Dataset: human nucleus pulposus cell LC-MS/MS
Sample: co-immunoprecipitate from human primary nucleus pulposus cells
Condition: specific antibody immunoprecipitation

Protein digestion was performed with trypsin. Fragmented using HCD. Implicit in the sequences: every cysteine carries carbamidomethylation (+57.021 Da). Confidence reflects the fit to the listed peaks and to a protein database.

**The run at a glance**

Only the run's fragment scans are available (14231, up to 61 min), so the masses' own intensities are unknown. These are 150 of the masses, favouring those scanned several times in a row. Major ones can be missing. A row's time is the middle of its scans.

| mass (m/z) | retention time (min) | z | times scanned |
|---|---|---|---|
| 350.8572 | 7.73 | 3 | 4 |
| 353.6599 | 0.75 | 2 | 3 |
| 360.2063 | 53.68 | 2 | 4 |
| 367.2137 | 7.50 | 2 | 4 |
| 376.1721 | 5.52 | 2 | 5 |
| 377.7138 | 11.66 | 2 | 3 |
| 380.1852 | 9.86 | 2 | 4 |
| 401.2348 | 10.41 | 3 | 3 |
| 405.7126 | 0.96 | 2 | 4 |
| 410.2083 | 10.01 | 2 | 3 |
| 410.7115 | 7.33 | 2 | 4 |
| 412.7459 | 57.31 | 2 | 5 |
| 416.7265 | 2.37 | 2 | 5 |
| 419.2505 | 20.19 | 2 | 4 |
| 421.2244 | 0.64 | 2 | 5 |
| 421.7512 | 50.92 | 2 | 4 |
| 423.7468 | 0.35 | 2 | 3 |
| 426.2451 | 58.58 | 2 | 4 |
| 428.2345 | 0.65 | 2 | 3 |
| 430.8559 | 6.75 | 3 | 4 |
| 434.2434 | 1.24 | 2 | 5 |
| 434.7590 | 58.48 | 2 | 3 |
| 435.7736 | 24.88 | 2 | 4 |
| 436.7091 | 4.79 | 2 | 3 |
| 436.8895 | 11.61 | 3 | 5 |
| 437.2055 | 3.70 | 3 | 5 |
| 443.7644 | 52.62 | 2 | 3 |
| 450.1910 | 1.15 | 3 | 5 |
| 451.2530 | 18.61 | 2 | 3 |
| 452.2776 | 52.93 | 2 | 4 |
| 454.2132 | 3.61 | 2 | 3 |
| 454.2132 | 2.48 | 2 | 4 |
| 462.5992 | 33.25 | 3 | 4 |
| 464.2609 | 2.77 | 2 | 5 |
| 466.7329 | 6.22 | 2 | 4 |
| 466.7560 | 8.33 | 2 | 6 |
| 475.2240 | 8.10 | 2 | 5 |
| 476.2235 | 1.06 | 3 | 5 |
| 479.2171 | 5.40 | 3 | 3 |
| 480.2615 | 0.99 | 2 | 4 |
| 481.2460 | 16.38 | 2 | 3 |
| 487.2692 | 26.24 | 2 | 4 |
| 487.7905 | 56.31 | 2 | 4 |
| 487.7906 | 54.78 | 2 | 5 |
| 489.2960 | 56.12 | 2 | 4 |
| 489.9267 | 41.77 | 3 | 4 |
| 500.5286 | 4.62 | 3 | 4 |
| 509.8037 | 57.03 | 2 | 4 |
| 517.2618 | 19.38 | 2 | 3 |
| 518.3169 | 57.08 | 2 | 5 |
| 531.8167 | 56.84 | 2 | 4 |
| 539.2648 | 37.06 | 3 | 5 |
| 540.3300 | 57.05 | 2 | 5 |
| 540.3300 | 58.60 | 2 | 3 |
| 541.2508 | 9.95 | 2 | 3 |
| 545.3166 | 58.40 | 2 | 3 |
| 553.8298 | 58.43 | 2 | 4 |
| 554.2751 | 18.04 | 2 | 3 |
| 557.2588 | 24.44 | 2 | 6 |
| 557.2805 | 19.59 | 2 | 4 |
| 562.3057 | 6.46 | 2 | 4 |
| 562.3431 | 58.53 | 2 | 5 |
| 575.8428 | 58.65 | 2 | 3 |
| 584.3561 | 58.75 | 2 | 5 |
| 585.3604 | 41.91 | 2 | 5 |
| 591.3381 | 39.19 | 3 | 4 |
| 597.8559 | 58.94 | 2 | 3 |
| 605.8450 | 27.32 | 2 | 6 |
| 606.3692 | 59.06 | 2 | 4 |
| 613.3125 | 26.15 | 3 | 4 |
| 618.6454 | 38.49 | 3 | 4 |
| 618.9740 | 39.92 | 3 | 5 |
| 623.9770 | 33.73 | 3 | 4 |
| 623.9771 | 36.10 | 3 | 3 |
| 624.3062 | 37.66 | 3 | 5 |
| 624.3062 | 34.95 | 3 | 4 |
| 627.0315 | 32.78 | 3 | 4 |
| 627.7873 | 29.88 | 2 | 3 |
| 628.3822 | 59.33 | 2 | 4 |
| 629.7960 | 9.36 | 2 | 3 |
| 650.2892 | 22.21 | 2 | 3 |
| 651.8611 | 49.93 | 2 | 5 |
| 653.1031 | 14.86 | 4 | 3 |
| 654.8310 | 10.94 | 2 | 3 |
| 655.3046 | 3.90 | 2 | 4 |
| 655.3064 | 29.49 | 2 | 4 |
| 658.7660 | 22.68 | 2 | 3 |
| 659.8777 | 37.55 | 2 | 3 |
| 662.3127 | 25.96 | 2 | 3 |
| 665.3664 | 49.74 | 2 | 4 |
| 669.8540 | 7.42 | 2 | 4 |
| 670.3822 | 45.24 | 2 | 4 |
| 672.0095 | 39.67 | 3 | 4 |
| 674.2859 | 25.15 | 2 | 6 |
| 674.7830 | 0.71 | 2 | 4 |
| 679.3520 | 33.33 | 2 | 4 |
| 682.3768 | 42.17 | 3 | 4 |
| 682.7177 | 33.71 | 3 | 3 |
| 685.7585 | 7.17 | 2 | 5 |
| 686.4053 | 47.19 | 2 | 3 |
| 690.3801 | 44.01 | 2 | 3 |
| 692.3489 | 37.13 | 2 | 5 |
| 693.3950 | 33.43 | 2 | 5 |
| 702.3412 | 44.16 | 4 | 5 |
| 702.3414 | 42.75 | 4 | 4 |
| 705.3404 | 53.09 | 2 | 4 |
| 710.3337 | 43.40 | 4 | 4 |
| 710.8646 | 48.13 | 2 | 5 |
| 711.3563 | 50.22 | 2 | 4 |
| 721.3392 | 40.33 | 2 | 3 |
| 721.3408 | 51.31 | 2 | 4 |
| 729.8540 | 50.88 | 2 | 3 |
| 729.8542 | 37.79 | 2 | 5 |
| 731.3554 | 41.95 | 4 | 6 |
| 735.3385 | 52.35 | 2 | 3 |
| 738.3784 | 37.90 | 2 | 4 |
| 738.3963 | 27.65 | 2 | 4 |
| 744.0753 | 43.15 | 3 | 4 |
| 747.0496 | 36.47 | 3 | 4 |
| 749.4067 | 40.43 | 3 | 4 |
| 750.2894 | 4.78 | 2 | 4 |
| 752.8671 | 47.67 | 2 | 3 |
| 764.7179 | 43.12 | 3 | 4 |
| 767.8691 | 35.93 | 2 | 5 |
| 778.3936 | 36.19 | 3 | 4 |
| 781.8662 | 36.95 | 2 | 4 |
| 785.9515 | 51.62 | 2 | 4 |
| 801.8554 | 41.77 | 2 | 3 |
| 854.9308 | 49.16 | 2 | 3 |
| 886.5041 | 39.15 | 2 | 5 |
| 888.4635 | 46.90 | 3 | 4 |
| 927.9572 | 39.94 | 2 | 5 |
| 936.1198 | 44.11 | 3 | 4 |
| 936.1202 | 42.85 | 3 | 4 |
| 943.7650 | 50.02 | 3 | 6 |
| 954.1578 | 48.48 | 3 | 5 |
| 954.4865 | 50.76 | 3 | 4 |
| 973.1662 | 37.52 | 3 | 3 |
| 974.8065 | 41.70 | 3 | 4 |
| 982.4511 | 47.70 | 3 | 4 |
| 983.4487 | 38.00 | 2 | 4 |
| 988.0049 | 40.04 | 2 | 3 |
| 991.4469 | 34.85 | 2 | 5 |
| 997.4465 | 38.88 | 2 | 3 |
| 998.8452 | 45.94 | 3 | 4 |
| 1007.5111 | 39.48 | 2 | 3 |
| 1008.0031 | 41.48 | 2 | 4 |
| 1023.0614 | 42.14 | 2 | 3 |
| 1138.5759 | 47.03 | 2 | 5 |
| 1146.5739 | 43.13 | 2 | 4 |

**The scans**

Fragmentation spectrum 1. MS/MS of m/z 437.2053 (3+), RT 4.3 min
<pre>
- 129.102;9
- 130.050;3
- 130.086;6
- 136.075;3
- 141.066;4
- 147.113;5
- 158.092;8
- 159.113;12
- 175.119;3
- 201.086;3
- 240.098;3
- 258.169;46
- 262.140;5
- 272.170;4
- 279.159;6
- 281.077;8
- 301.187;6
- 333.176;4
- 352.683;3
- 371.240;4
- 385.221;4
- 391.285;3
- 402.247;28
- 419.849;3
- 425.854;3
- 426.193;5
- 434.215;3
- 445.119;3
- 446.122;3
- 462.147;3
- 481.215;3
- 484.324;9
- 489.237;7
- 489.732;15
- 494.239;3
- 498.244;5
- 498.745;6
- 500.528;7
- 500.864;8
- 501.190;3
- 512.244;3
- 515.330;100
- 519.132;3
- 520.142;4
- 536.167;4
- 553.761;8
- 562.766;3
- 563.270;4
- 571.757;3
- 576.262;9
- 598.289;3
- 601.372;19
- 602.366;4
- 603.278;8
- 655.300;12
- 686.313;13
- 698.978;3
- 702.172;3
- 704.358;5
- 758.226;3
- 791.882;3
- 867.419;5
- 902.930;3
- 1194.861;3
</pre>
Ranking:
1. NAEQYKDQADK: 0.99
Ions assigned:
<pre>
- 129.102;9 [y1-H2O]
- 130.050;3 [unassigned]
- 130.086;6 [y1-NH3]
- 136.075;3 [imm Y]
- 141.066;4 [unassigned]
- 147.113;5 [y1]
- 158.092;8 [a2]
- 159.113;12 [unassigned]
- 175.119;3 [unassigned]
- 201.086;3 [unassigned]
- 240.098;3 [unassigned]
- 258.169;46 [unassigned]
- 262.140;5 [y2]
- 272.170;4 [unassigned]
- 279.159;6 [unassigned]
- 281.077;8 [unassigned]
- 301.187;6 [unassigned]
- 333.176;4 [y3]
- 352.683;3 [y6++]
- 371.240;4 [unassigned]
- 385.221;4 [unassigned]
- 391.285;3 [unassigned]
- 402.247;28 [unassigned]
- 419.849;3 [unassigned]
- 425.854;3 [unassigned]
- 426.193;5 [unassigned]
- 434.215;3 [y7++]
- 445.119;3 [unassigned]
- 446.122;3 [unassigned]
- 462.147;3 [unassigned]
- 481.215;3 [unassigned]
- 484.324;9 [unassigned]
- 489.237;7 [y8-H2O++]
- 489.732;15 [y8-NH3++]
- 494.239;3 [unassigned]
- 498.244;5 [y8++]
- 498.745;6 [y8++ iso1]
- 500.528;7 [unassigned]
- 500.864;8 [unassigned]
- 501.190;3 [unassigned]
- 512.244;3 [unassigned]
- 515.330;100 [unassigned]
- 519.132;3 [unassigned]
- 520.142;4 [unassigned]
- 536.167;4 [unassigned]
- 553.761;8 [y9-H2O++]
- 562.766;3 [y9++]
- 563.270;4 [y9++ iso1]
- 571.757;3 [unassigned]
- 576.262;9 [y5]
- 598.289;3 [y10++]
- 601.372;19 [unassigned]
- 602.366;4 [unassigned]
- 603.278;8 [unassigned]
- 655.300;12 [unassigned]
- 686.313;13 [unassigned]
- 698.978;3 [unassigned]
- 702.172;3 [unassigned]
- 704.358;5 [y6]
- 758.226;3 [unassigned]
- 791.882;3 [unassigned]
- 867.419;5 [y7]
- 902.930;3 [unassigned]
- 1194.861;3 [unassigned]
</pre>

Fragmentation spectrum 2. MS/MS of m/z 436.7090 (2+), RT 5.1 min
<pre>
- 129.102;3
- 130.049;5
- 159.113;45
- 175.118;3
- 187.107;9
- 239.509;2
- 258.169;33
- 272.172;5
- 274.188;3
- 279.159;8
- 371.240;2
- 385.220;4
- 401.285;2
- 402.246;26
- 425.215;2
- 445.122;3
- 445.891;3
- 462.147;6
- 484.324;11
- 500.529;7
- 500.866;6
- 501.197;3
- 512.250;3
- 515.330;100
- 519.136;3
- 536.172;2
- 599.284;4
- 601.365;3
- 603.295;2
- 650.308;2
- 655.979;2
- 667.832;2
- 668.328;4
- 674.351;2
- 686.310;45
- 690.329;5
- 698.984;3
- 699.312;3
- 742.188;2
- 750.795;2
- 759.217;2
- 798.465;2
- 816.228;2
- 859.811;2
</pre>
Ranking:
1. SVSSSSYR: 0.99
Ions assigned:
<pre>
- 129.102;3 [unassigned]
- 130.049;5 [unassigned]
- 159.113;45 [a2]
- 175.118;3 [y1]
- 187.107;9 [b2]
- 239.509;2 [unassigned]
- 258.169;33 [unassigned]
- 272.172;5 [unassigned]
- 274.188;3 [unassigned]
- 279.159;8 [unassigned]
- 371.240;2 [unassigned]
- 385.220;4 [unassigned]
- 401.285;2 [unassigned]
- 402.246;26 [unassigned]
- 425.215;2 [y3]
- 445.122;3 [unassigned]
- 445.891;3 [unassigned]
- 462.147;6 [unassigned]
- 484.324;11 [unassigned]
- 500.529;7 [unassigned]
- 500.866;6 [unassigned]
- 501.197;3 [unassigned]
- 512.250;3 [y4]
- 515.330;100 [unassigned]
- 519.136;3 [unassigned]
- 536.172;2 [unassigned]
- 599.284;4 [y5]
- 601.365;3 [unassigned]
- 603.295;2 [unassigned]
- 650.308;2 [unassigned]
- 655.979;2 [unassigned]
- 667.832;2 [unassigned]
- 668.328;4 [unassigned]
- 674.351;2 [unassigned]
- 686.310;45 [y6]
- 690.329;5 [unassigned]
- 698.984;3 [unassigned]
- 699.312;3 [unassigned]
- 742.188;2 [unassigned]
- 750.795;2 [unassigned]
- 759.217;2 [unassigned]
- 798.465;2 [unassigned]
- 816.228;2 [unassigned]
- 859.811;2 [unassigned]
</pre>

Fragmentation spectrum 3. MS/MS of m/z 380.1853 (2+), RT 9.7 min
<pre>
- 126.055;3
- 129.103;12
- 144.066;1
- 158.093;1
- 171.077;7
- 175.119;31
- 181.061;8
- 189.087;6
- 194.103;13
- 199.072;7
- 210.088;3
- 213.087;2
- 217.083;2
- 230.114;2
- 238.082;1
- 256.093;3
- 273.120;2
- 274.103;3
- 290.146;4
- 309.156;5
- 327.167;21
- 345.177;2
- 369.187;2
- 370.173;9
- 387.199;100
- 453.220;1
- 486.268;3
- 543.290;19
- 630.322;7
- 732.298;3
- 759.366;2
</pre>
Ranking:
1. ESGVPDR: 0.99
Ions assigned:
<pre>
- 126.055;3 [unassigned]
- 129.103;12 [unassigned]
- 144.066;1 [unassigned]
- 158.093;1 [y1-NH3]
- 171.077;7 [unassigned]
- 175.119;31 [y1]
- 181.061;8 [unassigned]
- 189.087;6 [a2]
- 194.103;13 [unassigned]
- 199.072;7 [b2-H2O]
- 210.088;3 [unassigned]
- 213.087;2 [int PD]
- 217.083;2 [b2]
- 230.114;2 [unassigned]
- 238.082;1 [unassigned]
- 256.093;3 [b3-H2O]
- 273.120;2 [y2-NH3]
- 274.103;3 [b3]
- 290.146;4 [y2]
- 309.156;5 [unassigned]
- 327.167;21 [unassigned]
- 345.177;2 [unassigned]
- 369.187;2 [y3-H2O]
- 370.173;9 [y3-NH3]
- 387.199;100 [y3]
- 453.220;1 [unassigned]
- 486.268;3 [y4]
- 543.290;19 [y5]
- 630.322;7 [y6]
- 732.298;3 [unassigned]
- 759.366;2 [precursor]
</pre>

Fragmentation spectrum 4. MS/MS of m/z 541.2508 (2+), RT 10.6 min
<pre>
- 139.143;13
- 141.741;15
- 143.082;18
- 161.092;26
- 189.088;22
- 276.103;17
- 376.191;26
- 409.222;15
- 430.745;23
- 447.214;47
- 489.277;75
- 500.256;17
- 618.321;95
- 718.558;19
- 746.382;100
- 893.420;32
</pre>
Ranking:
1. STM[+15.9949]QELNSR: 0.99
Ions assigned:
<pre>
- 139.143;13 [unassigned]
- 141.741;15 [unassigned]
- 143.082;18 [unassigned]
- 161.092;26 [a2]
- 189.088;22 [b2]
- 276.103;17 [int M[+15.9949]Q]
- 376.191;26 [y3]
- 409.222;15 [unassigned]
- 430.745;23 [unassigned]
- 447.214;47 [y7++]
- 489.277;75 [y4]
- 500.256;17 [unassigned]
- 618.321;95 [y5]
- 718.558;19 [unassigned]
- 746.382;100 [y6]
- 893.420;32 [y7]
</pre>

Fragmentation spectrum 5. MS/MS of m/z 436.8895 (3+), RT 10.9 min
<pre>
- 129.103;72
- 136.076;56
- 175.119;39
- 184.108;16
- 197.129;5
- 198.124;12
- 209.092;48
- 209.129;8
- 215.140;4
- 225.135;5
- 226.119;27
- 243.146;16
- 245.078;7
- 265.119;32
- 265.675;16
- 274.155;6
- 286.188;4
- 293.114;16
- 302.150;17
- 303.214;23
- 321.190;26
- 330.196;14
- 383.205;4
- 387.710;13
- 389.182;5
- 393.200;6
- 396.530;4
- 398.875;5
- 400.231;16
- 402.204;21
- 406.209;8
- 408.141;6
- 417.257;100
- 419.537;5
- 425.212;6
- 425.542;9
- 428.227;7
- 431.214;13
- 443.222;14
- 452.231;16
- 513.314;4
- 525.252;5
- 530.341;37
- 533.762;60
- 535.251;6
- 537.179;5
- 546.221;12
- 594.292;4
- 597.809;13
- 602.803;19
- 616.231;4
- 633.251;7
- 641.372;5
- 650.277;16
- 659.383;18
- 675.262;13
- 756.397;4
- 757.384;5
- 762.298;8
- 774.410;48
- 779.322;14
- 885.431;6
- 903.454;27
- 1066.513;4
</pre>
Ranking:
1. NKYEDEINKR: 0.99
Ions assigned:
<pre>
- 129.103;72 [unassigned]
- 136.076;56 [imm Y]
- 175.119;39 [y1]
- 184.108;16 [unassigned]
- 197.129;5 [unassigned]
- 198.124;12 [unassigned]
- 209.092;48 [unassigned]
- 209.129;8 [unassigned]
- 215.140;4 [unassigned]
- 225.135;5 [b2-H2O]
- 226.119;27 [b2-NH3]
- 243.146;16 [b2]
- 245.078;7 [int ED]
- 265.119;32 [int YE-CO]
- 265.675;16 [y4++]
- 274.155;6 [unassigned]
- 286.188;4 [y2-NH3]
- 293.114;16 [int YE]
- 302.150;17 [unassigned]
- 303.214;23 [y2]
- 321.190;26 [y5-H2O++]
- 330.196;14 [y5++]
- 383.205;4 [unassigned]
- 387.710;13 [y6++]
- 389.182;5 [b3-NH3]
- 393.200;6 [unassigned]
- 396.530;4 [unassigned]
- 398.875;5 [y9+++]
- 400.231;16 [y3-NH3]
- 402.204;21 [unassigned]
- 406.209;8 [b3]
- 408.141;6 [int YED]
- 417.257;100 [y3]
- 419.537;5 [unassigned]
- 425.212;6 [unassigned]
- 425.542;9 [unassigned]
- 428.227;7 [unassigned]
- 431.214;13 [precursor-NH3+++]
- 443.222;14 [y7-H2O++]
- 452.231;16 [y7++]
- 513.314;4 [y4-NH3]
- 525.252;5 [y8-NH3++]
- 530.341;37 [y4]
- 533.762;60 [y8++]
- 535.251;6 [b4]
- 537.179;5 [int YEDE]
- 546.221;12 [unassigned]
- 594.292;4 [unassigned]
- 597.809;13 [y9++]
- 602.803;19 [unassigned]
- 616.231;4 [unassigned]
- 633.251;7 [b5-NH3]
- 641.372;5 [y5-H2O]
- 650.277;16 [b5]
- 659.383;18 [y5]
- 675.262;13 [unassigned]
- 756.397;4 [y6-H2O]
- 757.384;5 [y6-NH3]
- 762.298;8 [b6-NH3]
- 774.410;48 [y6]
- 779.322;14 [b6]
- 885.431;6 [unassigned]
- 903.454;27 [y7]
- 1066.513;4 [y8]
</pre>

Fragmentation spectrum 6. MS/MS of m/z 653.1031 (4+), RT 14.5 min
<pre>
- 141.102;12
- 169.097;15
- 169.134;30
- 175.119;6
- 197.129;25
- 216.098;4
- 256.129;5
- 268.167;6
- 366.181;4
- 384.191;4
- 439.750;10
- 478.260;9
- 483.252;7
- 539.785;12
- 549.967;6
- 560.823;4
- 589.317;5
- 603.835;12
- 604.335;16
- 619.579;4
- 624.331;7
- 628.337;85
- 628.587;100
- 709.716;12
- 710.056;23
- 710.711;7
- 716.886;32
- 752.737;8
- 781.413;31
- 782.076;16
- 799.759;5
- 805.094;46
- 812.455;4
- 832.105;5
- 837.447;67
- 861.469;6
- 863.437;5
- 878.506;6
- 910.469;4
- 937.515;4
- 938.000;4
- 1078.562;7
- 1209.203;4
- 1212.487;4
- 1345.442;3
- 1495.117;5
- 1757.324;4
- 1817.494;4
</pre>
Ranking:
1. VPASQPRPESKPESQIPPQRPQR: 0.90
Ions assigned:
<pre>
- 141.102;12 [int PA-CO]
- 169.097;15 [int PA]
- 169.134;30 [a2]
- 175.119;6 [y1]
- 197.129;25 [b2]
- 216.098;4 [int SQ]
- 256.129;5 [int PAS]
- 268.167;6 [b3]
- 366.181;4 [unassigned]
- 384.191;4 [unassigned]
- 439.750;10 [y7++]
- 478.260;9 [y12+++]
- 483.252;7 [b5]
- 539.785;12 [unassigned]
- 549.967;6 [y14+++]
- 560.823;4 [unassigned]
- 589.317;5 [b11++]
- 603.835;12 [y10++]
- 604.335;16 [y10++ iso1]
- 619.579;4 [unassigned]
- 624.331;7 [unassigned]
- 628.337;85 [y22++++]
- 628.587;100 [y22++++ iso1]
- 709.716;12 [y18+++]
- 710.056;23 [y18+++ iso1]
- 710.711;7 [unassigned]
- 716.886;32 [y12++]
- 752.737;8 [unassigned]
- 781.413;31 [y20+++]
- 782.076;16 [unassigned]
- 799.759;5 [unassigned]
- 805.094;46 [y21+++]
- 812.455;4 [unassigned]
- 832.105;5 [unassigned]
- 837.447;67 [y22+++]
- 861.469;6 [y7-NH3]
- 863.437;5 [unassigned]
- 878.506;6 [y7]
- 910.469;4 [unassigned]
- 937.515;4 [y16++]
- 938.000;4 [unassigned]
- 1078.562;7 [unassigned]
- 1209.203;4 [unassigned]
- 1212.487;4 [unassigned]
- 1345.442;3 [unassigned]
- 1495.117;5 [unassigned]
- 1757.324;4 [unassigned]
- 1817.494;4 [unassigned]
</pre>

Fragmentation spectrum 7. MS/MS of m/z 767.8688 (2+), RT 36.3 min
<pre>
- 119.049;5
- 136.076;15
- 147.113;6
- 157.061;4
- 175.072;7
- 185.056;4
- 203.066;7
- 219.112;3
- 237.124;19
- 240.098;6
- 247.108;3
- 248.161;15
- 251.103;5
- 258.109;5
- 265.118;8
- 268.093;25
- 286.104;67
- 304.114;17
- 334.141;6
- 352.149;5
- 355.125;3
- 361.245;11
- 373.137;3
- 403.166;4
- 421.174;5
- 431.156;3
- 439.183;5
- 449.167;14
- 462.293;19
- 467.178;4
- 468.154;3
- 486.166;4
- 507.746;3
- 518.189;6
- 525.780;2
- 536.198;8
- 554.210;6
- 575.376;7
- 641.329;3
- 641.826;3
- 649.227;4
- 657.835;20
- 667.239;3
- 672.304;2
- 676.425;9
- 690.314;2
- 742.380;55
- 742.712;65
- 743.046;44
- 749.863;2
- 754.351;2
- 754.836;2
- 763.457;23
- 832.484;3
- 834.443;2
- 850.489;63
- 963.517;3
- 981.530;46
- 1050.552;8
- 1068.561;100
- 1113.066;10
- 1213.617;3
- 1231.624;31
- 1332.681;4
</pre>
Ranking:
1. DSTYSMSSTLTLTK: 0.99
Ions assigned:
<pre>
- 119.049;5 [unassigned]
- 136.076;15 [imm Y]
- 147.113;6 [y1]
- 157.061;4 [unassigned]
- 175.072;7 [a2]
- 185.056;4 [b2-H2O]
- 203.066;7 [b2]
- 219.112;3 [unassigned]
- 237.124;19 [int TY-CO]
- 240.098;6 [unassigned]
- 247.108;3 [int TY-H2O]
- 248.161;15 [y2]
- 251.103;5 [int YS]
- 258.109;5 [unassigned]
- 265.118;8 [int TY]
- 268.093;25 [unassigned]
- 286.104;67 [b3-H2O]
- 304.114;17 [b3]
- 334.141;6 [int STY-H2O]
- 352.149;5 [int STY]
- 355.125;3 [unassigned]
- 361.245;11 [y3]
- 373.137;3 [unassigned]
- 403.166;4 [unassigned]
- 421.174;5 [unassigned]
- 431.156;3 [unassigned]
- 439.183;5 [a4]
- 449.167;14 [b4-H2O]
- 462.293;19 [y4]
- 467.178;4 [b4]
- 468.154;3 [unassigned]
- 486.166;4 [unassigned]
- 507.746;3 [unassigned]
- 518.189;6 [unassigned]
- 525.780;2 [y10-H2O++]
- 536.198;8 [b5-H2O]
- 554.210;6 [b5]
- 575.376;7 [y5]
- 641.329;3 [unassigned]
- 641.826;3 [unassigned]
- 649.227;4 [unassigned]
- 657.835;20 [y12-H2O++]
- 667.239;3 [b6-H2O]
- 672.304;2 [unassigned]
- 676.425;9 [y6]
- 690.314;2 [unassigned]
- 742.380;55 [unassigned]
- 742.712;65 [unassigned]
- 743.046;44 [unassigned]
- 749.863;2 [unassigned]
- 754.351;2 [unassigned]
- 754.836;2 [unassigned]
- 763.457;23 [y7]
- 832.484;3 [y8-H2O]
- 834.443;2 [unassigned]
- 850.489;63 [y8]
- 963.517;3 [y9-H2O]
- 981.530;46 [y9]
- 1050.552;8 [y10-H2O]
- 1068.561;100 [y10]
- 1113.066;10 [unassigned]
- 1213.617;3 [y11-H2O]
- 1231.624;31 [y11]
- 1332.681;4 [y12]
</pre>

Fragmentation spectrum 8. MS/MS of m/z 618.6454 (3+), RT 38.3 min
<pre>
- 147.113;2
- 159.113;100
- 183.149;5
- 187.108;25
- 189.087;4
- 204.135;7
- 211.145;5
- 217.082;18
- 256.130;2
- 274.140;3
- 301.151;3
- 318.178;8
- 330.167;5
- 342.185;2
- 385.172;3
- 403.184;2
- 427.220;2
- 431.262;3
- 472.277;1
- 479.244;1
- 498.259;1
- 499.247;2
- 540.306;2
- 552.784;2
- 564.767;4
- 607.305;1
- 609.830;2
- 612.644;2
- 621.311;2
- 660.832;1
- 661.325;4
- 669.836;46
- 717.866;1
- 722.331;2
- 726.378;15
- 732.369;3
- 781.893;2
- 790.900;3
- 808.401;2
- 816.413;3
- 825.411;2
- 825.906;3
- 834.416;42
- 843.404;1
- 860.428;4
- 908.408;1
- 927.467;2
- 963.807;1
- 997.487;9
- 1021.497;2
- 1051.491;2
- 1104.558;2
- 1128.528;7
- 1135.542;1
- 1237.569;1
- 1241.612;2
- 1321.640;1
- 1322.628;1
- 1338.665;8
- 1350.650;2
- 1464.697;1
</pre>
Ranking:
1. SVSELPIMHQDWLNGK: 0.99
Ions assigned:
<pre>
- 147.113;2 [y1]
- 159.113;100 [a2]
- 183.149;5 [int LP-CO]
- 187.108;25 [b2]
- 189.087;4 [int SE-CO]
- 204.135;7 [y2]
- 211.145;5 [int LP]
- 217.082;18 [int SE]
- 256.130;2 [b3-H2O]
- 274.140;3 [b3]
- 301.151;3 [y3-NH3]
- 318.178;8 [y3]
- 330.167;5 [int SEL]
- 342.185;2 [int PIM]
- 385.172;3 [b4-H2O]
- 403.184;2 [b4]
- 427.220;2 [int SELP]
- 431.262;3 [y4]
- 472.277;1 [unassigned]
- 479.244;1 [int PIMH]
- 498.259;1 [b5-H2O]
- 499.247;2 [y8++]
- 540.306;2 [unassigned]
- 552.784;2 [b10-H2O++]
- 564.767;4 [y9++]
- 607.305;1 [int PIMHQ]
- 609.830;2 [unassigned]
- 612.644;2 [precursor-H2O+++]
- 621.311;2 [y10++]
- 660.832;1 [y11-H2O++]
- 661.325;4 [y11-NH3++]
- 669.836;46 [y11++]
- 717.866;1 [y12-NH3++]
- 722.331;2 [int PIMHQD]
- 726.378;15 [y12++]
- 732.369;3 [y6]
- 781.893;2 [y13-H2O++]
- 790.900;3 [y13++]
- 808.401;2 [unassigned]
- 816.413;3 [unassigned]
- 825.411;2 [y14-H2O++]
- 825.906;3 [b14++]
- 834.416;42 [y14++]
- 843.404;1 [y7-NH3]
- 860.428;4 [y7]
- 908.408;1 [unassigned]
- 927.467;2 [precursor++]
- 963.807;1 [unassigned]
- 997.487;9 [y8]
- 1021.497;2 [unassigned]
- 1051.491;2 [unassigned]
- 1104.558;2 [b10-H2O]
- 1128.528;7 [y9]
- 1135.542;1 [unassigned]
- 1237.569;1 [unassigned]
- 1241.612;2 [y10]
- 1321.640;1 [y11-NH3]
- 1322.628;1 [unassigned]
- 1338.665;8 [y11]
- 1350.650;2 [unassigned]
- 1464.697;1 [unassigned]
</pre>

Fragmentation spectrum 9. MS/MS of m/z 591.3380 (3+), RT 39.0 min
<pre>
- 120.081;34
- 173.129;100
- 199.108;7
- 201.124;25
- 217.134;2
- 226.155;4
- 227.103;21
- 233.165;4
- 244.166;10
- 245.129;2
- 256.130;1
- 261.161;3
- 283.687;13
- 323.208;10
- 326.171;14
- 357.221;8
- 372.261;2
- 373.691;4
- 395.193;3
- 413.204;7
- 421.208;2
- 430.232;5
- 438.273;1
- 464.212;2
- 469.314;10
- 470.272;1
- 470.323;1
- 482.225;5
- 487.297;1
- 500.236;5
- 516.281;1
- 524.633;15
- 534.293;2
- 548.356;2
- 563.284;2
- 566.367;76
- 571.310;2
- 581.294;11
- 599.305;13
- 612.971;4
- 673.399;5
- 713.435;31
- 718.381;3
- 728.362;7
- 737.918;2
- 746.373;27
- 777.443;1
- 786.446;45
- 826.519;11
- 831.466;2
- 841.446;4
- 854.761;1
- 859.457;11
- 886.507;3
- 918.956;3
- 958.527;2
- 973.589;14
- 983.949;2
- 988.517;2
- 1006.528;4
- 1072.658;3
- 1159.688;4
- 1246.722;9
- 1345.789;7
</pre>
Ranking:
1. TVPEVSSVFIFPPKPK: 0.99
Ions assigned:
<pre>
- 120.081;34 [imm F]
- 173.129;100 [a2]
- 199.108;7 [int PE-CO]
- 201.124;25 [b2]
- 217.134;2 [int FP-CO]
- 226.155;4 [y2-H2O]
- 227.103;21 [int PE]
- 233.165;4 [int FI-CO]
- 244.166;10 [y2]
- 245.129;2 [int FP]
- 256.130;1 [unassigned]
- 261.161;3 [int FI]
- 283.687;13 [y5++]
- 323.208;10 [int PPK]
- 326.171;14 [int VPE]
- 357.221;8 [y6++]
- 372.261;2 [y3]
- 373.691;4 [unassigned]
- 395.193;3 [unassigned]
- 413.204;7 [int PEVS]
- 421.208;2 [int SSVF]
- 430.232;5 [unassigned]
- 438.273;1 [unassigned]
- 464.212;2 [unassigned]
- 469.314;10 [y4]
- 470.272;1 [unassigned]
- 470.323;1 [unassigned]
- 482.225;5 [unassigned]
- 487.297;1 [y8++]
- 500.236;5 [int PEVSS]
- 516.281;1 [unassigned]
- 524.633;15 [y14+++]
- 534.293;2 [unassigned]
- 548.356;2 [unassigned]
- 563.284;2 [unassigned]
- 566.367;76 [y5]
- 571.310;2 [unassigned]
- 581.294;11 [unassigned]
- 599.305;13 [int PEVSSV]
- 612.971;4 [unassigned]
- 673.399;5 [y12++]
- 713.435;31 [y6]
- 718.381;3 [unassigned]
- 728.362;7 [unassigned]
- 737.918;2 [y13++]
- 746.373;27 [unassigned]
- 777.443;1 [y14-H2O++]
- 786.446;45 [y14++]
- 826.519;11 [y7]
- 831.466;2 [unassigned]
- 841.446;4 [unassigned]
- 854.761;1 [unassigned]
- 859.457;11 [unassigned]
- 886.507;3 [precursor++]
- 918.956;3 [unassigned]
- 958.527;2 [unassigned]
- 973.589;14 [y8]
- 983.949;2 [unassigned]
- 988.517;2 [unassigned]
- 1006.528;4 [unassigned]
- 1072.658;3 [y9]
- 1159.688;4 [y10]
- 1246.722;9 [y11]
- 1345.789;7 [y12]
</pre>

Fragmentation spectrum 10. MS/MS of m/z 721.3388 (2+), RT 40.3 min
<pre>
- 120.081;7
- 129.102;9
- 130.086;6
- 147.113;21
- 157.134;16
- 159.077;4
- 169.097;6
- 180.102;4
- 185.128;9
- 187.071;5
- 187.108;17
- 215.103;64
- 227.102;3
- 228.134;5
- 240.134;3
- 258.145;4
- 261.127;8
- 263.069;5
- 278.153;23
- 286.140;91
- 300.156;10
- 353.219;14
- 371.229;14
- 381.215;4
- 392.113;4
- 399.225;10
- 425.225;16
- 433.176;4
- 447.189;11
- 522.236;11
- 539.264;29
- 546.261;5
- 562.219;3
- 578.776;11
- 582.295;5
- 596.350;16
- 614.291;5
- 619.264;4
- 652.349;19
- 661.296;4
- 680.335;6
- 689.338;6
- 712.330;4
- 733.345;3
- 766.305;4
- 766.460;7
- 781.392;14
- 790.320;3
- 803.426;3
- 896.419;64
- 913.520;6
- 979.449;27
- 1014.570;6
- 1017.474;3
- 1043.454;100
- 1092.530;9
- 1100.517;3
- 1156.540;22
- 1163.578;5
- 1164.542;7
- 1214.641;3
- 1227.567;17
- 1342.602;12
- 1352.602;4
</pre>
Ranking:
1. VDALM[+15.9949]DEINFMK: 0.99
Ions assigned:
<pre>
- 120.081;7 [imm F]
- 129.102;9 [y1-H2O]
- 130.086;6 [y1-NH3]
- 147.113;21 [y1]
- 157.134;16 [int AL-CO]
- 159.077;4 [int DA-CO]
- 169.097;6 [unassigned]
- 180.102;4 [unassigned]
- 185.128;9 [int AL]
- 187.071;5 [int DA]
- 187.108;17 [a2]
- 215.103;64 [b2]
- 227.102;3 [unassigned]
- 228.134;5 [int IN]
- 240.134;3 [unassigned]
- 258.145;4 [a3]
- 261.127;8 [y2-NH3]
- 263.069;5 [int M[+15.9949]D]
- 278.153;23 [y2]
- 286.140;91 [b3]
- 300.156;10 [int DAL]
- 353.219;14 [unassigned]
- 371.229;14 [a4]
- 381.215;4 [b4-H2O]
- 392.113;4 [int M[+15.9949]DE]
- 399.225;10 [b4]
- 425.225;16 [y3]
- 433.176;4 [unassigned]
- 447.189;11 [int DALM[+15.9949]]
- 522.236;11 [y8++]
- 539.264;29 [y4]
- 546.261;5 [b5]
- 562.219;3 [unassigned]
- 578.776;11 [y9++]
- 582.295;5 [y10-CH4SO++]
- 596.350;16 [unassigned]
- 614.291;5 [y10++]
- 619.264;4 [unassigned]
- 652.349;19 [y5]
- 661.296;4 [b6]
- 680.335;6 [unassigned]
- 689.338;6 [precursor-CH4SO++]
- 712.330;4 [precursor-H2O++]
- 733.345;3 [unassigned]
- 766.305;4 [unassigned]
- 766.460;7 [unassigned]
- 781.392;14 [y6]
- 790.320;3 [b7]
- 803.426;3 [unassigned]
- 896.419;64 [y7]
- 913.520;6 [unassigned]
- 979.449;27 [unassigned]
- 1014.570;6 [unassigned]
- 1017.474;3 [unassigned]
- 1043.454;100 [y8]
- 1092.530;9 [unassigned]
- 1100.517;3 [unassigned]
- 1156.540;22 [y9]
- 1163.578;5 [y10-CH4SO]
- 1164.542;7 [unassigned]
- 1214.641;3 [unassigned]
- 1227.567;17 [y10]
- 1342.602;12 [y11]
- 1352.602;4 [unassigned]
</pre>

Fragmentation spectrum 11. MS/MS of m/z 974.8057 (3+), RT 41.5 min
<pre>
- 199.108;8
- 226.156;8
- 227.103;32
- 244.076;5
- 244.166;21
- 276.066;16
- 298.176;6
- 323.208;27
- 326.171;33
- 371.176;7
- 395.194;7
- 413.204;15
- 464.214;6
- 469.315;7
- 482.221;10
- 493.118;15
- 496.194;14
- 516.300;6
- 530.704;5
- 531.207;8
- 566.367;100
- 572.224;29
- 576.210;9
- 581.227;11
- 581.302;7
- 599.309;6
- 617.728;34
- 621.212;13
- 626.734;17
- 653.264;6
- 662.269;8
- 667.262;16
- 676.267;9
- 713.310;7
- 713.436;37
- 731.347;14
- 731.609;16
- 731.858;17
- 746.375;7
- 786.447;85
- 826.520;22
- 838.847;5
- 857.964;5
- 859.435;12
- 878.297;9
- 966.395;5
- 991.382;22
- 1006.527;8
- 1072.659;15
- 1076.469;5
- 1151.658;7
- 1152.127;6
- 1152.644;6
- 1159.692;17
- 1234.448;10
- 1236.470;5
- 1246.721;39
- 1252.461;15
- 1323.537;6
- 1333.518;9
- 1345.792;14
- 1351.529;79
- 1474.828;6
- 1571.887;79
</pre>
Relative to scan 9, this peptide measures about 1150.40 Da heavier. Recurring here: that scan's y5, y6, y7, y9, y10, y11, y12 and y14++. Moved by the same mass: scan 9's b2 to 1351.529 (b11 here).
Ranking:
1. DCGCKPCICTVPEVSSVFIFPPKPK: 0.99
Ions assigned:
<pre>
- 199.108;8 [int PE-CO]
- 226.156;8 [y2-H2O]
- 227.103;32 [int PE]
- 244.076;5 [unassigned]
- 244.166;21 [y2]
- 276.066;16 [b2]
- 298.176;6 [int TVP]
- 323.208;27 [int PPK]
- 326.171;33 [int VPE]
- 371.176;7 [int PCI]
- 395.194;7 [unassigned]
- 413.204;15 [int PEVS]
- 464.214;6 [unassigned]
- 469.315;7 [y4]
- 482.221;10 [unassigned]
- 493.118;15 [b4]
- 496.194;14 [b8++]
- 516.300;6 [unassigned]
- 530.704;5 [unassigned]
- 531.207;8 [int PCIC]
- 566.367;100 [y5]
- 572.224;29 [unassigned]
- 576.210;9 [b9++]
- 581.227;11 [unassigned]
- 581.302;7 [unassigned]
- 599.309;6 [int PEVSSV]
- 617.728;34 [b10-H2O++]
- 621.212;13 [b5]
- 626.734;17 [b10++]
- 653.264;6 [unassigned]
- 662.269;8 [unassigned]
- 667.262;16 [b11-H2O++]
- 676.267;9 [b11++]
- 713.310;7 [unassigned]
- 713.436;37 [y6]
- 731.347;14 [unassigned]
- 731.609;16 [unassigned]
- 731.858;17 [unassigned]
- 746.375;7 [unassigned]
- 786.447;85 [y14++]
- 826.520;22 [y7]
- 838.847;5 [b14++]
- 857.964;5 [unassigned]
- 859.435;12 [unassigned]
- 878.297;9 [b7]
- 966.395;5 [unassigned]
- 991.382;22 [b8]
- 1006.527;8 [unassigned]
- 1072.659;15 [y9]
- 1076.469;5 [unassigned]
- 1151.658;7 [unassigned]
- 1152.127;6 [unassigned]
- 1152.644;6 [unassigned]
- 1159.692;17 [y10]
- 1234.448;10 [b10-H2O]
- 1236.470;5 [unassigned]
- 1246.721;39 [y11]
- 1252.461;15 [b10]
- 1323.537;6 [a11]
- 1333.518;9 [b11-H2O]
- 1345.792;14 [y12]
- 1351.529;79 [b11]
- 1474.828;6 [y13]
- 1571.887;79 [y14]
</pre>

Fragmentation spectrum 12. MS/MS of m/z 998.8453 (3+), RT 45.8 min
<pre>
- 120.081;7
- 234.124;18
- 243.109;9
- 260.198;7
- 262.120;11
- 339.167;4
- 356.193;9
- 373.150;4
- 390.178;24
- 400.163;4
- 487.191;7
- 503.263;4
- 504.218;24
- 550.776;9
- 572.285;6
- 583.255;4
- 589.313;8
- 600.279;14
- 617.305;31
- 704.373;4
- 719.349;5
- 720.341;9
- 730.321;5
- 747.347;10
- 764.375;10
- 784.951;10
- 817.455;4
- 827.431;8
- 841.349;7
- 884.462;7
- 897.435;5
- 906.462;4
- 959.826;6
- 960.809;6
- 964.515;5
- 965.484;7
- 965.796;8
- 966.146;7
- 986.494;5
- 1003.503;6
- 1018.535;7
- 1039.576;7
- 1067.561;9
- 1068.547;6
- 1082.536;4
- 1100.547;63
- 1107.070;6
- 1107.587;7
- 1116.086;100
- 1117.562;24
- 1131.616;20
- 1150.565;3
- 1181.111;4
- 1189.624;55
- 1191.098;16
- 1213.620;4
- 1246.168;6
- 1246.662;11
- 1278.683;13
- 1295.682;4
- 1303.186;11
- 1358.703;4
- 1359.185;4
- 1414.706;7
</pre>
Ranking:
1. NFQNIFPPSATLHLSNIPPSVSEEDLK: 0.90
Ions assigned:
<pre>
- 120.081;7 [imm F]
- 234.124;18 [a2]
- 243.109;9 [int QN]
- 260.198;7 [y2]
- 262.120;11 [b2]
- 339.167;4 [unassigned]
- 356.193;9 [int QNI]
- 373.150;4 [b3-NH3]
- 390.178;24 [b3]
- 400.163;4 [unassigned]
- 487.191;7 [b4-NH3]
- 503.263;4 [int FQNI]
- 504.218;24 [b4]
- 550.776;9 [y10++]
- 572.285;6 [unassigned]
- 583.255;4 [unassigned]
- 589.313;8 [a5]
- 600.279;14 [b5-NH3]
- 617.305;31 [b5]
- 704.373;4 [unassigned]
- 719.349;5 [unassigned]
- 720.341;9 [y6]
- 730.321;5 [unassigned]
- 747.347;10 [b6-NH3]
- 764.375;10 [b6]
- 784.951;10 [unassigned]
- 817.455;4 [unassigned]
- 827.431;8 [unassigned]
- 841.349;7 [unassigned]
- 884.462;7 [unassigned]
- 897.435;5 [unassigned]
- 906.462;4 [unassigned]
- 959.826;6 [unassigned]
- 960.809;6 [unassigned]
- 964.515;5 [unassigned]
- 965.484;7 [unassigned]
- 965.796;8 [unassigned]
- 966.146;7 [unassigned]
- 986.494;5 [unassigned]
- 1003.503;6 [y9]
- 1018.535;7 [unassigned]
- 1039.576;7 [unassigned]
- 1067.561;9 [y20++]
- 1068.547;6 [unassigned]
- 1082.536;4 [y10-H2O]
- 1100.547;63 [y10]
- 1107.070;6 [y21-H2O++]
- 1107.587;7 [y21-NH3++]
- 1116.086;100 [y21++]
- 1117.562;24 [unassigned]
- 1131.616;20 [unassigned]
- 1150.565;3 [unassigned]
- 1181.111;4 [y22-NH3++]
- 1189.624;55 [y22++]
- 1191.098;16 [unassigned]
- 1213.620;4 [y11]
- 1246.168;6 [y23++]
- 1246.662;11 [y23++ iso1]
- 1278.683;13 [unassigned]
- 1295.682;4 [unassigned]
- 1303.186;11 [y24++]
- 1358.703;4 [y25-NH3++]
- 1359.185;4 [b25-H2O++]
- 1414.706;7 [y13]
</pre>

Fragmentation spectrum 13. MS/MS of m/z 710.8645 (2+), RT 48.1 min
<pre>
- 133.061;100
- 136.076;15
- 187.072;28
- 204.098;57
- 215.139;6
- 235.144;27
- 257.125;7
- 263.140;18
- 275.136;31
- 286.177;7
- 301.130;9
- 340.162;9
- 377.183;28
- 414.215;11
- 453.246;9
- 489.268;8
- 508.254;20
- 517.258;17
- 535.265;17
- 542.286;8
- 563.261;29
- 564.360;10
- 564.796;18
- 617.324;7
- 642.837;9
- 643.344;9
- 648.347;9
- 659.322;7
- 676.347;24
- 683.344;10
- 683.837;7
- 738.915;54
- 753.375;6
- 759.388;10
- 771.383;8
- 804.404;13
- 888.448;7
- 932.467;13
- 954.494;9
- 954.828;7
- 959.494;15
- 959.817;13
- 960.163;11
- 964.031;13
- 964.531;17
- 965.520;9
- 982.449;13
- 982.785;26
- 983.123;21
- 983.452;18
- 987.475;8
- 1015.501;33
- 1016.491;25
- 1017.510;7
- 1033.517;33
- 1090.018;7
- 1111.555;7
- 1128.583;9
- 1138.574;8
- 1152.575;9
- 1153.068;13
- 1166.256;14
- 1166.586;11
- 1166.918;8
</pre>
Ranking:
1. YVNWIQQTIAAN: 0.99
Ions assigned:
<pre>
- 133.061;100 [y1]
- 136.076;15 [imm Y]
- 187.072;28 [y2-NH3]
- 204.098;57 [y2]
- 215.139;6 [int TI]
- 235.144;27 [a2]
- 257.125;7 [y3-H2O]
- 263.140;18 [b2]
- 275.136;31 [y3]
- 286.177;7 [int TIA]
- 301.130;9 [int NW]
- 340.162;9 [unassigned]
- 377.183;28 [b3]
- 414.215;11 [int NWI]
- 453.246;9 [unassigned]
- 489.268;8 [y5]
- 508.254;20 [unassigned]
- 517.258;17 [unassigned]
- 535.265;17 [a4]
- 542.286;8 [unassigned]
- 563.261;29 [b4]
- 564.360;10 [unassigned]
- 564.796;18 [unassigned]
- 617.324;7 [y6]
- 642.837;9 [unassigned]
- 643.344;9 [unassigned]
- 648.347;9 [unassigned]
- 659.322;7 [b5-NH3]
- 676.347;24 [b5]
- 683.344;10 [unassigned]
- 683.837;7 [unassigned]
- 738.915;54 [unassigned]
- 753.375;6 [unassigned]
- 759.388;10 [unassigned]
- 771.383;8 [unassigned]
- 804.404;13 [b6]
- 888.448;7 [unassigned]
- 932.467;13 [b7]
- 954.494;9 [unassigned]
- 954.828;7 [unassigned]
- 959.494;15 [unassigned]
- 959.817;13 [unassigned]
- 960.163;11 [unassigned]
- 964.031;13 [unassigned]
- 964.531;17 [unassigned]
- 965.520;9 [unassigned]
- 982.449;13 [unassigned]
- 982.785;26 [unassigned]
- 983.123;21 [unassigned]
- 983.452;18 [unassigned]
- 987.475;8 [unassigned]
- 1015.501;33 [b8-H2O]
- 1016.491;25 [b8-NH3]
- 1017.510;7 [unassigned]
- 1033.517;33 [b8]
- 1090.018;7 [unassigned]
- 1111.555;7 [unassigned]
- 1128.583;9 [b9-H2O]
- 1138.574;8 [unassigned]
- 1152.575;9 [unassigned]
- 1153.068;13 [unassigned]
- 1166.256;14 [unassigned]
- 1166.586;11 [unassigned]
- 1166.918;8 [unassigned]
</pre>

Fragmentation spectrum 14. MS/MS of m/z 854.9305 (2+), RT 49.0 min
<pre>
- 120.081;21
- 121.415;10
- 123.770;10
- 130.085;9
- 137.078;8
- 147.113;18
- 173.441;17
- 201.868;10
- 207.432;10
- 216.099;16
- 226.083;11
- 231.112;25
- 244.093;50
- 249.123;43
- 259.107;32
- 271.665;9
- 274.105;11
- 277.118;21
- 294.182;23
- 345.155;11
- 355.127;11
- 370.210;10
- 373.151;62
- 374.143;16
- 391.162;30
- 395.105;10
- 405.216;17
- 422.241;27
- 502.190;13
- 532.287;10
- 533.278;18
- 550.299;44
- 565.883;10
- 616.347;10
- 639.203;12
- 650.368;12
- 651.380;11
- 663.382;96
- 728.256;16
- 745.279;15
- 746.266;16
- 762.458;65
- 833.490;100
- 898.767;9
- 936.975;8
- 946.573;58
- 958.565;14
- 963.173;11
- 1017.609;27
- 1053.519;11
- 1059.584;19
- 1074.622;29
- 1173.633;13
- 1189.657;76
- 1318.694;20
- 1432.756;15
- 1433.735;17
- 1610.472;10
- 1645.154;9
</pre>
Ranking:
1. EFNEDGALAVLQQFK: 0.99
Ions assigned:
<pre>
- 120.081;21 [imm F]
- 121.415;10 [unassigned]
- 123.770;10 [unassigned]
- 130.085;9 [y1-NH3]
- 137.078;8 [unassigned]
- 147.113;18 [y1]
- 173.441;17 [unassigned]
- 201.868;10 [unassigned]
- 207.432;10 [unassigned]
- 216.099;16 [int NE-CO]
- 226.083;11 [int NE-H2O]
- 231.112;25 [unassigned]
- 244.093;50 [int NE]
- 249.123;43 [a2]
- 259.107;32 [b2-H2O]
- 271.665;9 [unassigned]
- 274.105;11 [unassigned]
- 277.118;21 [b2]
- 294.182;23 [y2]
- 345.155;11 [unassigned]
- 355.127;11 [unassigned]
- 370.210;10 [int LQQ]
- 373.151;62 [b3-H2O]
- 374.143;16 [unassigned]
- 391.162;30 [b3]
- 395.105;10 [unassigned]
- 405.216;17 [y3-NH3]
- 422.241;27 [y3]
- 502.190;13 [b4-H2O]
- 532.287;10 [y4-H2O]
- 533.278;18 [y4-NH3]
- 550.299;44 [y4]
- 565.883;10 [unassigned]
- 616.347;10 [unassigned]
- 639.203;12 [unassigned]
- 650.368;12 [unassigned]
- 651.380;11 [unassigned]
- 663.382;96 [y5]
- 728.256;16 [unassigned]
- 745.279;15 [b7-H2O]
- 746.266;16 [b7-NH3]
- 762.458;65 [y6]
- 833.490;100 [y7]
- 898.767;9 [unassigned]
- 936.975;8 [unassigned]
- 946.573;58 [y8]
- 958.565;14 [unassigned]
- 963.173;11 [unassigned]
- 1017.609;27 [y9]
- 1053.519;11 [unassigned]
- 1059.584;19 [unassigned]
- 1074.622;29 [y10]
- 1173.633;13 [unassigned]
- 1189.657;76 [y11]
- 1318.694;20 [y12]
- 1432.756;15 [y13]
- 1433.735;17 [unassigned]
- 1610.472;10 [unassigned]
- 1645.154;9 [unassigned]
</pre>

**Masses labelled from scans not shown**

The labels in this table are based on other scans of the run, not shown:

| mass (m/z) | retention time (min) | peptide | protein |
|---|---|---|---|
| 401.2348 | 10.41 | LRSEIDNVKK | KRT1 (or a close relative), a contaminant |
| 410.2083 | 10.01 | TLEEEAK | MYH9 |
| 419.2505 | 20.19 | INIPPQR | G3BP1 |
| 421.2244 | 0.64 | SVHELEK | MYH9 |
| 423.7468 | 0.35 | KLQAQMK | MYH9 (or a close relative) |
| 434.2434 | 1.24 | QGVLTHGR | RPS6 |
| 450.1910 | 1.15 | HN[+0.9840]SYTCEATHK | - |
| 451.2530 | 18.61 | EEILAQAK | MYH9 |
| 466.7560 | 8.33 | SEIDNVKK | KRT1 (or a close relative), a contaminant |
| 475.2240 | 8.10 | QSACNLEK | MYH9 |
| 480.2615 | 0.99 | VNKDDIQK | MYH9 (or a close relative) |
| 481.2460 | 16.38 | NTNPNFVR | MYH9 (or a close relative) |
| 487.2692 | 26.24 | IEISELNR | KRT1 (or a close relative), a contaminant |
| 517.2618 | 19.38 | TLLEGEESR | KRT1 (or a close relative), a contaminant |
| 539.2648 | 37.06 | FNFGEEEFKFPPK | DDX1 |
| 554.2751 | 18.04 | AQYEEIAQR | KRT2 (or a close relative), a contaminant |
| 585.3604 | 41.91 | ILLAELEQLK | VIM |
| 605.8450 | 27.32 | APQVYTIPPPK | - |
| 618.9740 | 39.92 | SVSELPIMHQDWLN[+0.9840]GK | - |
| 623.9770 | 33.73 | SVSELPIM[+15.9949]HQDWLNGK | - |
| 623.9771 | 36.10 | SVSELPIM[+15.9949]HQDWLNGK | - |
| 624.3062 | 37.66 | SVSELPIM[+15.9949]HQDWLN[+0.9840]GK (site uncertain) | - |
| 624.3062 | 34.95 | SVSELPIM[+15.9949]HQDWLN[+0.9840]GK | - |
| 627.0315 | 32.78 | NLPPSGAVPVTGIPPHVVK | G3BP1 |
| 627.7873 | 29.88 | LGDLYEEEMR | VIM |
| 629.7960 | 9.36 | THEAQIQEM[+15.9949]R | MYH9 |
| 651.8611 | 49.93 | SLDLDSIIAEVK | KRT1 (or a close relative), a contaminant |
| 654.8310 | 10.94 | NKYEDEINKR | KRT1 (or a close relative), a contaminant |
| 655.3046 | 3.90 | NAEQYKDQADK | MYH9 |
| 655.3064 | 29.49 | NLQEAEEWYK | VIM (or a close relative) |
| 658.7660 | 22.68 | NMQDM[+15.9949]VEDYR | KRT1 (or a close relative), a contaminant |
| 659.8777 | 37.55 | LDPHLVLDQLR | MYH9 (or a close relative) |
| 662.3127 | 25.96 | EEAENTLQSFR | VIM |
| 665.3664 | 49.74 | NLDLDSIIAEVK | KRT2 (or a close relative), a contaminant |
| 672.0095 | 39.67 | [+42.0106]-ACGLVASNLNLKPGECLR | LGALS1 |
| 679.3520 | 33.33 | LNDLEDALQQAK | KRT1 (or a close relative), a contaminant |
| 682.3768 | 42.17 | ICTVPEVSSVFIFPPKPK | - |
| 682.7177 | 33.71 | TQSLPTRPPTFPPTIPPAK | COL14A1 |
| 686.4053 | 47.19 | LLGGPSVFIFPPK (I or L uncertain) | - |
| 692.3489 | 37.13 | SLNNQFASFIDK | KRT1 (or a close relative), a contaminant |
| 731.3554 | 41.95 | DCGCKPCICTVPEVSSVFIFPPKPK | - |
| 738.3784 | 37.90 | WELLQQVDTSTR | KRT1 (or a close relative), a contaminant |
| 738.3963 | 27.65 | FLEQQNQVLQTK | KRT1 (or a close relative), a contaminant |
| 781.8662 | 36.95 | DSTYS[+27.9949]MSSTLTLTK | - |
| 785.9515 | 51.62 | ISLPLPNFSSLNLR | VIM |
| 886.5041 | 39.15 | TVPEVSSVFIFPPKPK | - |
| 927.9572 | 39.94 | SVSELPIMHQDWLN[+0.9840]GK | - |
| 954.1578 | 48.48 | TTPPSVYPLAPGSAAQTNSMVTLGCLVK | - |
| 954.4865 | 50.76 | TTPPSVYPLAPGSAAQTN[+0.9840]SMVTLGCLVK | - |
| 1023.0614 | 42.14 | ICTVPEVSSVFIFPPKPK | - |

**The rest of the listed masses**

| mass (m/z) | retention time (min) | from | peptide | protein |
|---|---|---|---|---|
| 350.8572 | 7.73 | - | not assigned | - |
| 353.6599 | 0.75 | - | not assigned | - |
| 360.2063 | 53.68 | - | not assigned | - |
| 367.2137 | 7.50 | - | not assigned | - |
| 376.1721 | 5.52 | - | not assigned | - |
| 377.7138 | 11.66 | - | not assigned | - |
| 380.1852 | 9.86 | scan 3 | ESGVPDR | IGKV4-1 |
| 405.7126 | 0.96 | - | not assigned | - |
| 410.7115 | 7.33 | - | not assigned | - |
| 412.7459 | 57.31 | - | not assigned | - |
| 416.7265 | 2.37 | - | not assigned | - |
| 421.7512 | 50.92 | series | likely an ethoxylated polymer, in a series 44.026 Da apart in neutral mass | - |
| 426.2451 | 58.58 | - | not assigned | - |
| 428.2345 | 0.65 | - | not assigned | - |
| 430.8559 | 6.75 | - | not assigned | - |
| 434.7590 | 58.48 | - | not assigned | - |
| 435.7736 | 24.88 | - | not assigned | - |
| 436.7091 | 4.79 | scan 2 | SVSSSSYR | VIM |
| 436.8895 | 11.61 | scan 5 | NKYEDEINKR | KRT1 (or a close relative), a contaminant |
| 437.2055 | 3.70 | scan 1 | NAEQYKDQADK | MYH9 |
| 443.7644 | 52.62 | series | likely an ethoxylated polymer, in a series 44.026 Da apart in neutral mass | - |
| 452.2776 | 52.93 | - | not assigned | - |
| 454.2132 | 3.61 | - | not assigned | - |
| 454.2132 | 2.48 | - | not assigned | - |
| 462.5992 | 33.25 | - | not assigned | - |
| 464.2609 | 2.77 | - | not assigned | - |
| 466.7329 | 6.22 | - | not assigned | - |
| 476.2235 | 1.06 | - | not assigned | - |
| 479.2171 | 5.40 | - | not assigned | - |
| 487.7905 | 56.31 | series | likely an ethoxylated polymer, in a series 44.026 Da apart in neutral mass | - |
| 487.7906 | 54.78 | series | likely an ethoxylated polymer, in a series 44.026 Da apart in neutral mass | - |
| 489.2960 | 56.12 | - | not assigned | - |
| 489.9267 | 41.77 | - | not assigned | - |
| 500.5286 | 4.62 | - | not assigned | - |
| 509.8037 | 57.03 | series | likely an ethoxylated polymer, in a series 44.026 Da apart in neutral mass | - |
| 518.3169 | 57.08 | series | likely an ethoxylated polymer, in a series 44.026 Da apart in neutral mass | - |
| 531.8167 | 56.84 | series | likely an ethoxylated polymer, in a series 44.026 Da apart in neutral mass | - |
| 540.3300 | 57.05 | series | likely an ethoxylated polymer, in a series 44.026 Da apart in neutral mass | - |
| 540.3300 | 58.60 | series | likely an ethoxylated polymer, in a series 44.026 Da apart in neutral mass | - |
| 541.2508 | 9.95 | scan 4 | STM[+15.9949]QELNSR | KRT9 (or a close relative), a contaminant |
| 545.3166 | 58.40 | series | likely an ethoxylated polymer, in a series 44.026 Da apart in neutral mass | - |
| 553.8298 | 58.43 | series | likely an ethoxylated polymer, in a series 44.026 Da apart in neutral mass | - |
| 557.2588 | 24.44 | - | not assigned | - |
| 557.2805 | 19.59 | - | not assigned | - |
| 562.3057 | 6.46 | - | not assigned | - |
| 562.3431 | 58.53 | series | likely an ethoxylated polymer, in a series 44.026 Da apart in neutral mass | - |
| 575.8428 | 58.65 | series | likely an ethoxylated polymer, in a series 44.026 Da apart in neutral mass | - |
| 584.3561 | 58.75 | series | likely an ethoxylated polymer, in a series 44.026 Da apart in neutral mass | - |
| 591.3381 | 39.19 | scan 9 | TVPEVSSVFIFPPKPK | - |
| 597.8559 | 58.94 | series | likely an ethoxylated polymer, in a series 44.026 Da apart in neutral mass | - |
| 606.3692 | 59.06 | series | likely an ethoxylated polymer, in a series 44.026 Da apart in neutral mass | - |
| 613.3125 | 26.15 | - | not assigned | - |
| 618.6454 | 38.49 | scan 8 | SVSELPIMHQDWLNGK | - |
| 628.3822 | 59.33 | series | likely an ethoxylated polymer, in a series 44.026 Da apart in neutral mass | - |
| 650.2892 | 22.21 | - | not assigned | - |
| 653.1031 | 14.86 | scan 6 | VPASQPRPESKPESQIPPQRPQR | G3BP1 |
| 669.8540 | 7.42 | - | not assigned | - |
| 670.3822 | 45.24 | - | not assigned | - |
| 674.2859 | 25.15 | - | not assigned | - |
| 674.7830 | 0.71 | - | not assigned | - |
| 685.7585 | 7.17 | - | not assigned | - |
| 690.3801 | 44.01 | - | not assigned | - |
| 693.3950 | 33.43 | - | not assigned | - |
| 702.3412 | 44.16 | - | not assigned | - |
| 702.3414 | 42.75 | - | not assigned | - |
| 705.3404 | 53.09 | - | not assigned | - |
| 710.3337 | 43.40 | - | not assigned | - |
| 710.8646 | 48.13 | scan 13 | YVNWIQQTIAAN | Trypsin (P00761) of Sus scrofa, a contaminant |
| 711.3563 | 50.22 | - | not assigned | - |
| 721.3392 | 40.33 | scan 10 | VDALM[+15.9949]DEINFMK | KRT5 (or a close relative), a contaminant |
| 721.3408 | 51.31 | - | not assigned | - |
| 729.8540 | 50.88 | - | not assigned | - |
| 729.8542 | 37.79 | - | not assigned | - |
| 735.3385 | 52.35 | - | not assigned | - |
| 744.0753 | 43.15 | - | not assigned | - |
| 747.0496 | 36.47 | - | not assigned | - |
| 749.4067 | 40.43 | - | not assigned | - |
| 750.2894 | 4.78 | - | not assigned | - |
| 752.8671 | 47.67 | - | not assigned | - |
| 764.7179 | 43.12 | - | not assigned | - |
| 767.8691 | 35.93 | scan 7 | DSTYSMSSTLTLTK | - |
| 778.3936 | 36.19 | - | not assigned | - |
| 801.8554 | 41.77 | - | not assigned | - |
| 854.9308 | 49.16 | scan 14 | EFNEDGALAVLQQFK | SYNCRIP |
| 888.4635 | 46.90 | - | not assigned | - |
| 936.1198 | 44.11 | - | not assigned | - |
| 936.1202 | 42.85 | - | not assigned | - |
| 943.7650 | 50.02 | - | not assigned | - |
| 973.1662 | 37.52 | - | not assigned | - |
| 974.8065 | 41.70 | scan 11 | DCGCKPCICTVPEVSSVFIFPPKPK | - |
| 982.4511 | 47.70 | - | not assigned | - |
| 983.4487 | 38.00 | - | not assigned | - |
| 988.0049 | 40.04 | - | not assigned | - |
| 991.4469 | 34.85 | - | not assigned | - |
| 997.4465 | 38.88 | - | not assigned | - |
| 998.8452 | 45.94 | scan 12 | NFQNIFPPSATLHLSNIPPSVSEEDLK | PTBP1 |
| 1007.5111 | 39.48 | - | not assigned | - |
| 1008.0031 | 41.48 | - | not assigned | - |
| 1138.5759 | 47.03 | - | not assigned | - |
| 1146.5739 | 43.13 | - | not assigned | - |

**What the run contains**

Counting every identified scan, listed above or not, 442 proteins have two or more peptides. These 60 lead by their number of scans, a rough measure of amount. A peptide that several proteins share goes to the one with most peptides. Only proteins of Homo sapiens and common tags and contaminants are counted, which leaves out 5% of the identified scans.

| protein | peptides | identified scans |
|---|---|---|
| Myosin-9 (MYH9, P35579) | 169 | 431 |
| Plectin (PLEC, Q15149) | 209 | 249 |
| Keratin, type II cytoskeletal 1 (KRT1, P04264), a common contaminant | 54 | 171 |
| Vimentin (VIM, P08670) | 45 | 137 |
| Constitutive coactivator of PPAR-gamma-like protein 1 (FAM120A, Q9NZB2) | 59 | 119 |
| Albumin (ALB, P02769, Bos taurus), a common contaminant | 56 | 105 |
| Keratin, type I cytoskeletal 10 (KRT10, P13645), a common contaminant | 44 | 104 |
| Neuroblast differentiation-associated protein AHNAK (AHNAK, Q09666) | 99 | 103 |
| Keratin, type I cytoskeletal 9 (KRT9, P35527), a common contaminant | 41 | 97 |
| Regulator of nonsense transcripts 1 (UPF1, Q92900) | 61 | 95 |
| Protein PRRC2C (PRRC2C, Q9Y520) | 69 | 91 |
| Keratin, type II cytoskeletal 2 epidermal (KRT2, P35908), a common contaminant | 46 | 85 |
| Fibronectin (FN1, P02751) | 65 | 82 |
| Polyadenylate-binding protein 1 (PABPC1, P11940) | 45 | 82 |
| ATP-dependent RNA helicase DDX1 (DDX1, Q92499) | 46 | 79 |
| Myosin-10 (MYH10, P35580) | 62 | 73 |
| Collagen alpha-3(VI) chain (COL6A3, P12111) | 65 | 71 |
| Ribosome-binding protein 1 (RRBP1, Q9P2E9) | 52 | 67 |
| Filamin-A (FLNA, P21333) | 61 | 66 |
| Collagen alpha-1(XIV) chain (COL14A1, Q05707) | 49 | 64 |
| Constitutive coactivator of PPAR-gamma-like protein 2 (FAM120C, Q9NX05) | 41 | 57 |
| RNA-binding protein FXR1 (FXR1, P51114) | 32 | 55 |
| ATP-dependent RNA helicase A (DHX9, Q08211) | 41 | 52 |
| Ataxin-2-like protein (ATXN2L, Q8WWM7) | 39 | 52 |
| Actin, cytoplasmic 2 (ACTG1, P63261) | 24 | 51 |
| Ras GTPase-activating protein-binding protein 1 (G3BP1, Q13283) | 24 | 51 |
| Eukaryotic translation initiation factor 4 gamma 1 (EIF4G1, Q04637) | 39 | 49 |
| Protein argonaute-3 (AGO3, Q9H9G7) | 37 | 49 |
| Trinucleotide repeat-containing gene 6B protein (TNRC6B, Q9UPQ9) | 43 | 48 |
| Matrin-3 (MATR3, P43243) | 29 | 48 |
| Collagen alpha-1(XII) chain (COL12A1, Q99715) | 42 | 45 |
| Tenascin (TNC, P24821) | 38 | 45 |
| Thyroid hormone receptor-associated protein 3 (THRAP3, Q9Y2W1) | 36 | 45 |
| Unconventional myosin-Ib (MYO1B, O43795) | 38 | 44 |
| Microtubule-associated protein 4 (MAP4, P27816) | 37 | 44 |
| AP-2 complex subunit alpha-1 (AP2A1, O95782) | 40 | 43 |
| RNA-splicing ligase RtcB homolog (RTCB, Q9Y3I0) | 26 | 43 |
| ATP-dependent RNA helicase DDX3X (DDX3X, O00571) | 32 | 42 |
| RNA-binding protein FXR2 (FXR2, P51116) | 29 | 42 |
| Helicase MOV-10 (MOV10, Q9HCE1) | 37 | 41 |
| La-related protein 1 (LARP1, Q6PKG0) | 33 | 41 |
| Endoplasmic reticulum chaperone BiP (HSPA5, P11021) | 30 | 41 |
| Prelamin-A/C (LMNA, P02545) | 31 | 39 |
| Protein argonaute-2 (AGO2, Q9UKV8) | 27 | 39 |
| Heterogeneous nuclear ribonucleoprotein Q (SYNCRIP, O60506) | 24 | 39 |
| Trypsin (P00761, Sus scrofa), a common contaminant | 16 | 39 |
| ATP-dependent RNA helicase DHX30 (DHX30, Q7L2E3) | 36 | 38 |
| Keratin, type II cytoskeletal 5 (KRT5, P13647), a common contaminant | 26 | 38 |
| Unconventional myosin-Ic (MYO1C, O00159) | 32 | 37 |
| Heterogeneous nuclear ribonucleoprotein K (HNRNPK, P61978) | 19 | 37 |
| AP-2 complex subunit beta (AP2B1, P63010) | 31 | 36 |
| Ataxin-2 (ATXN2, Q99700) | 27 | 36 |
| Ras GTPase-activating protein-binding protein 2 (G3BP2, Q9UN86) | 20 | 36 |
| LIM domain only protein 7 (LMO7, Q8WWI1) | 34 | 35 |
| Keratin, type I cytoskeletal 14 (KRT14, P02533), a common contaminant | 25 | 35 |
| Polypyrimidine tract-binding protein 1 (PTBP1, P26599) | 20 | 35 |
| FMR1-interacting protein NUFIP2 (NUFIP2, Q7Z417) | 22 | 34 |
| Interleukin enhancer-binding factor 3 (ILF3, Q12906) | 24 | 33 |
| RNA-binding protein 14 (RBM14, Q96PK6) | 27 | 32 |
| Splicing factor, proline- and glutamine-rich (SFPQ, P23246) | 24 | 32 |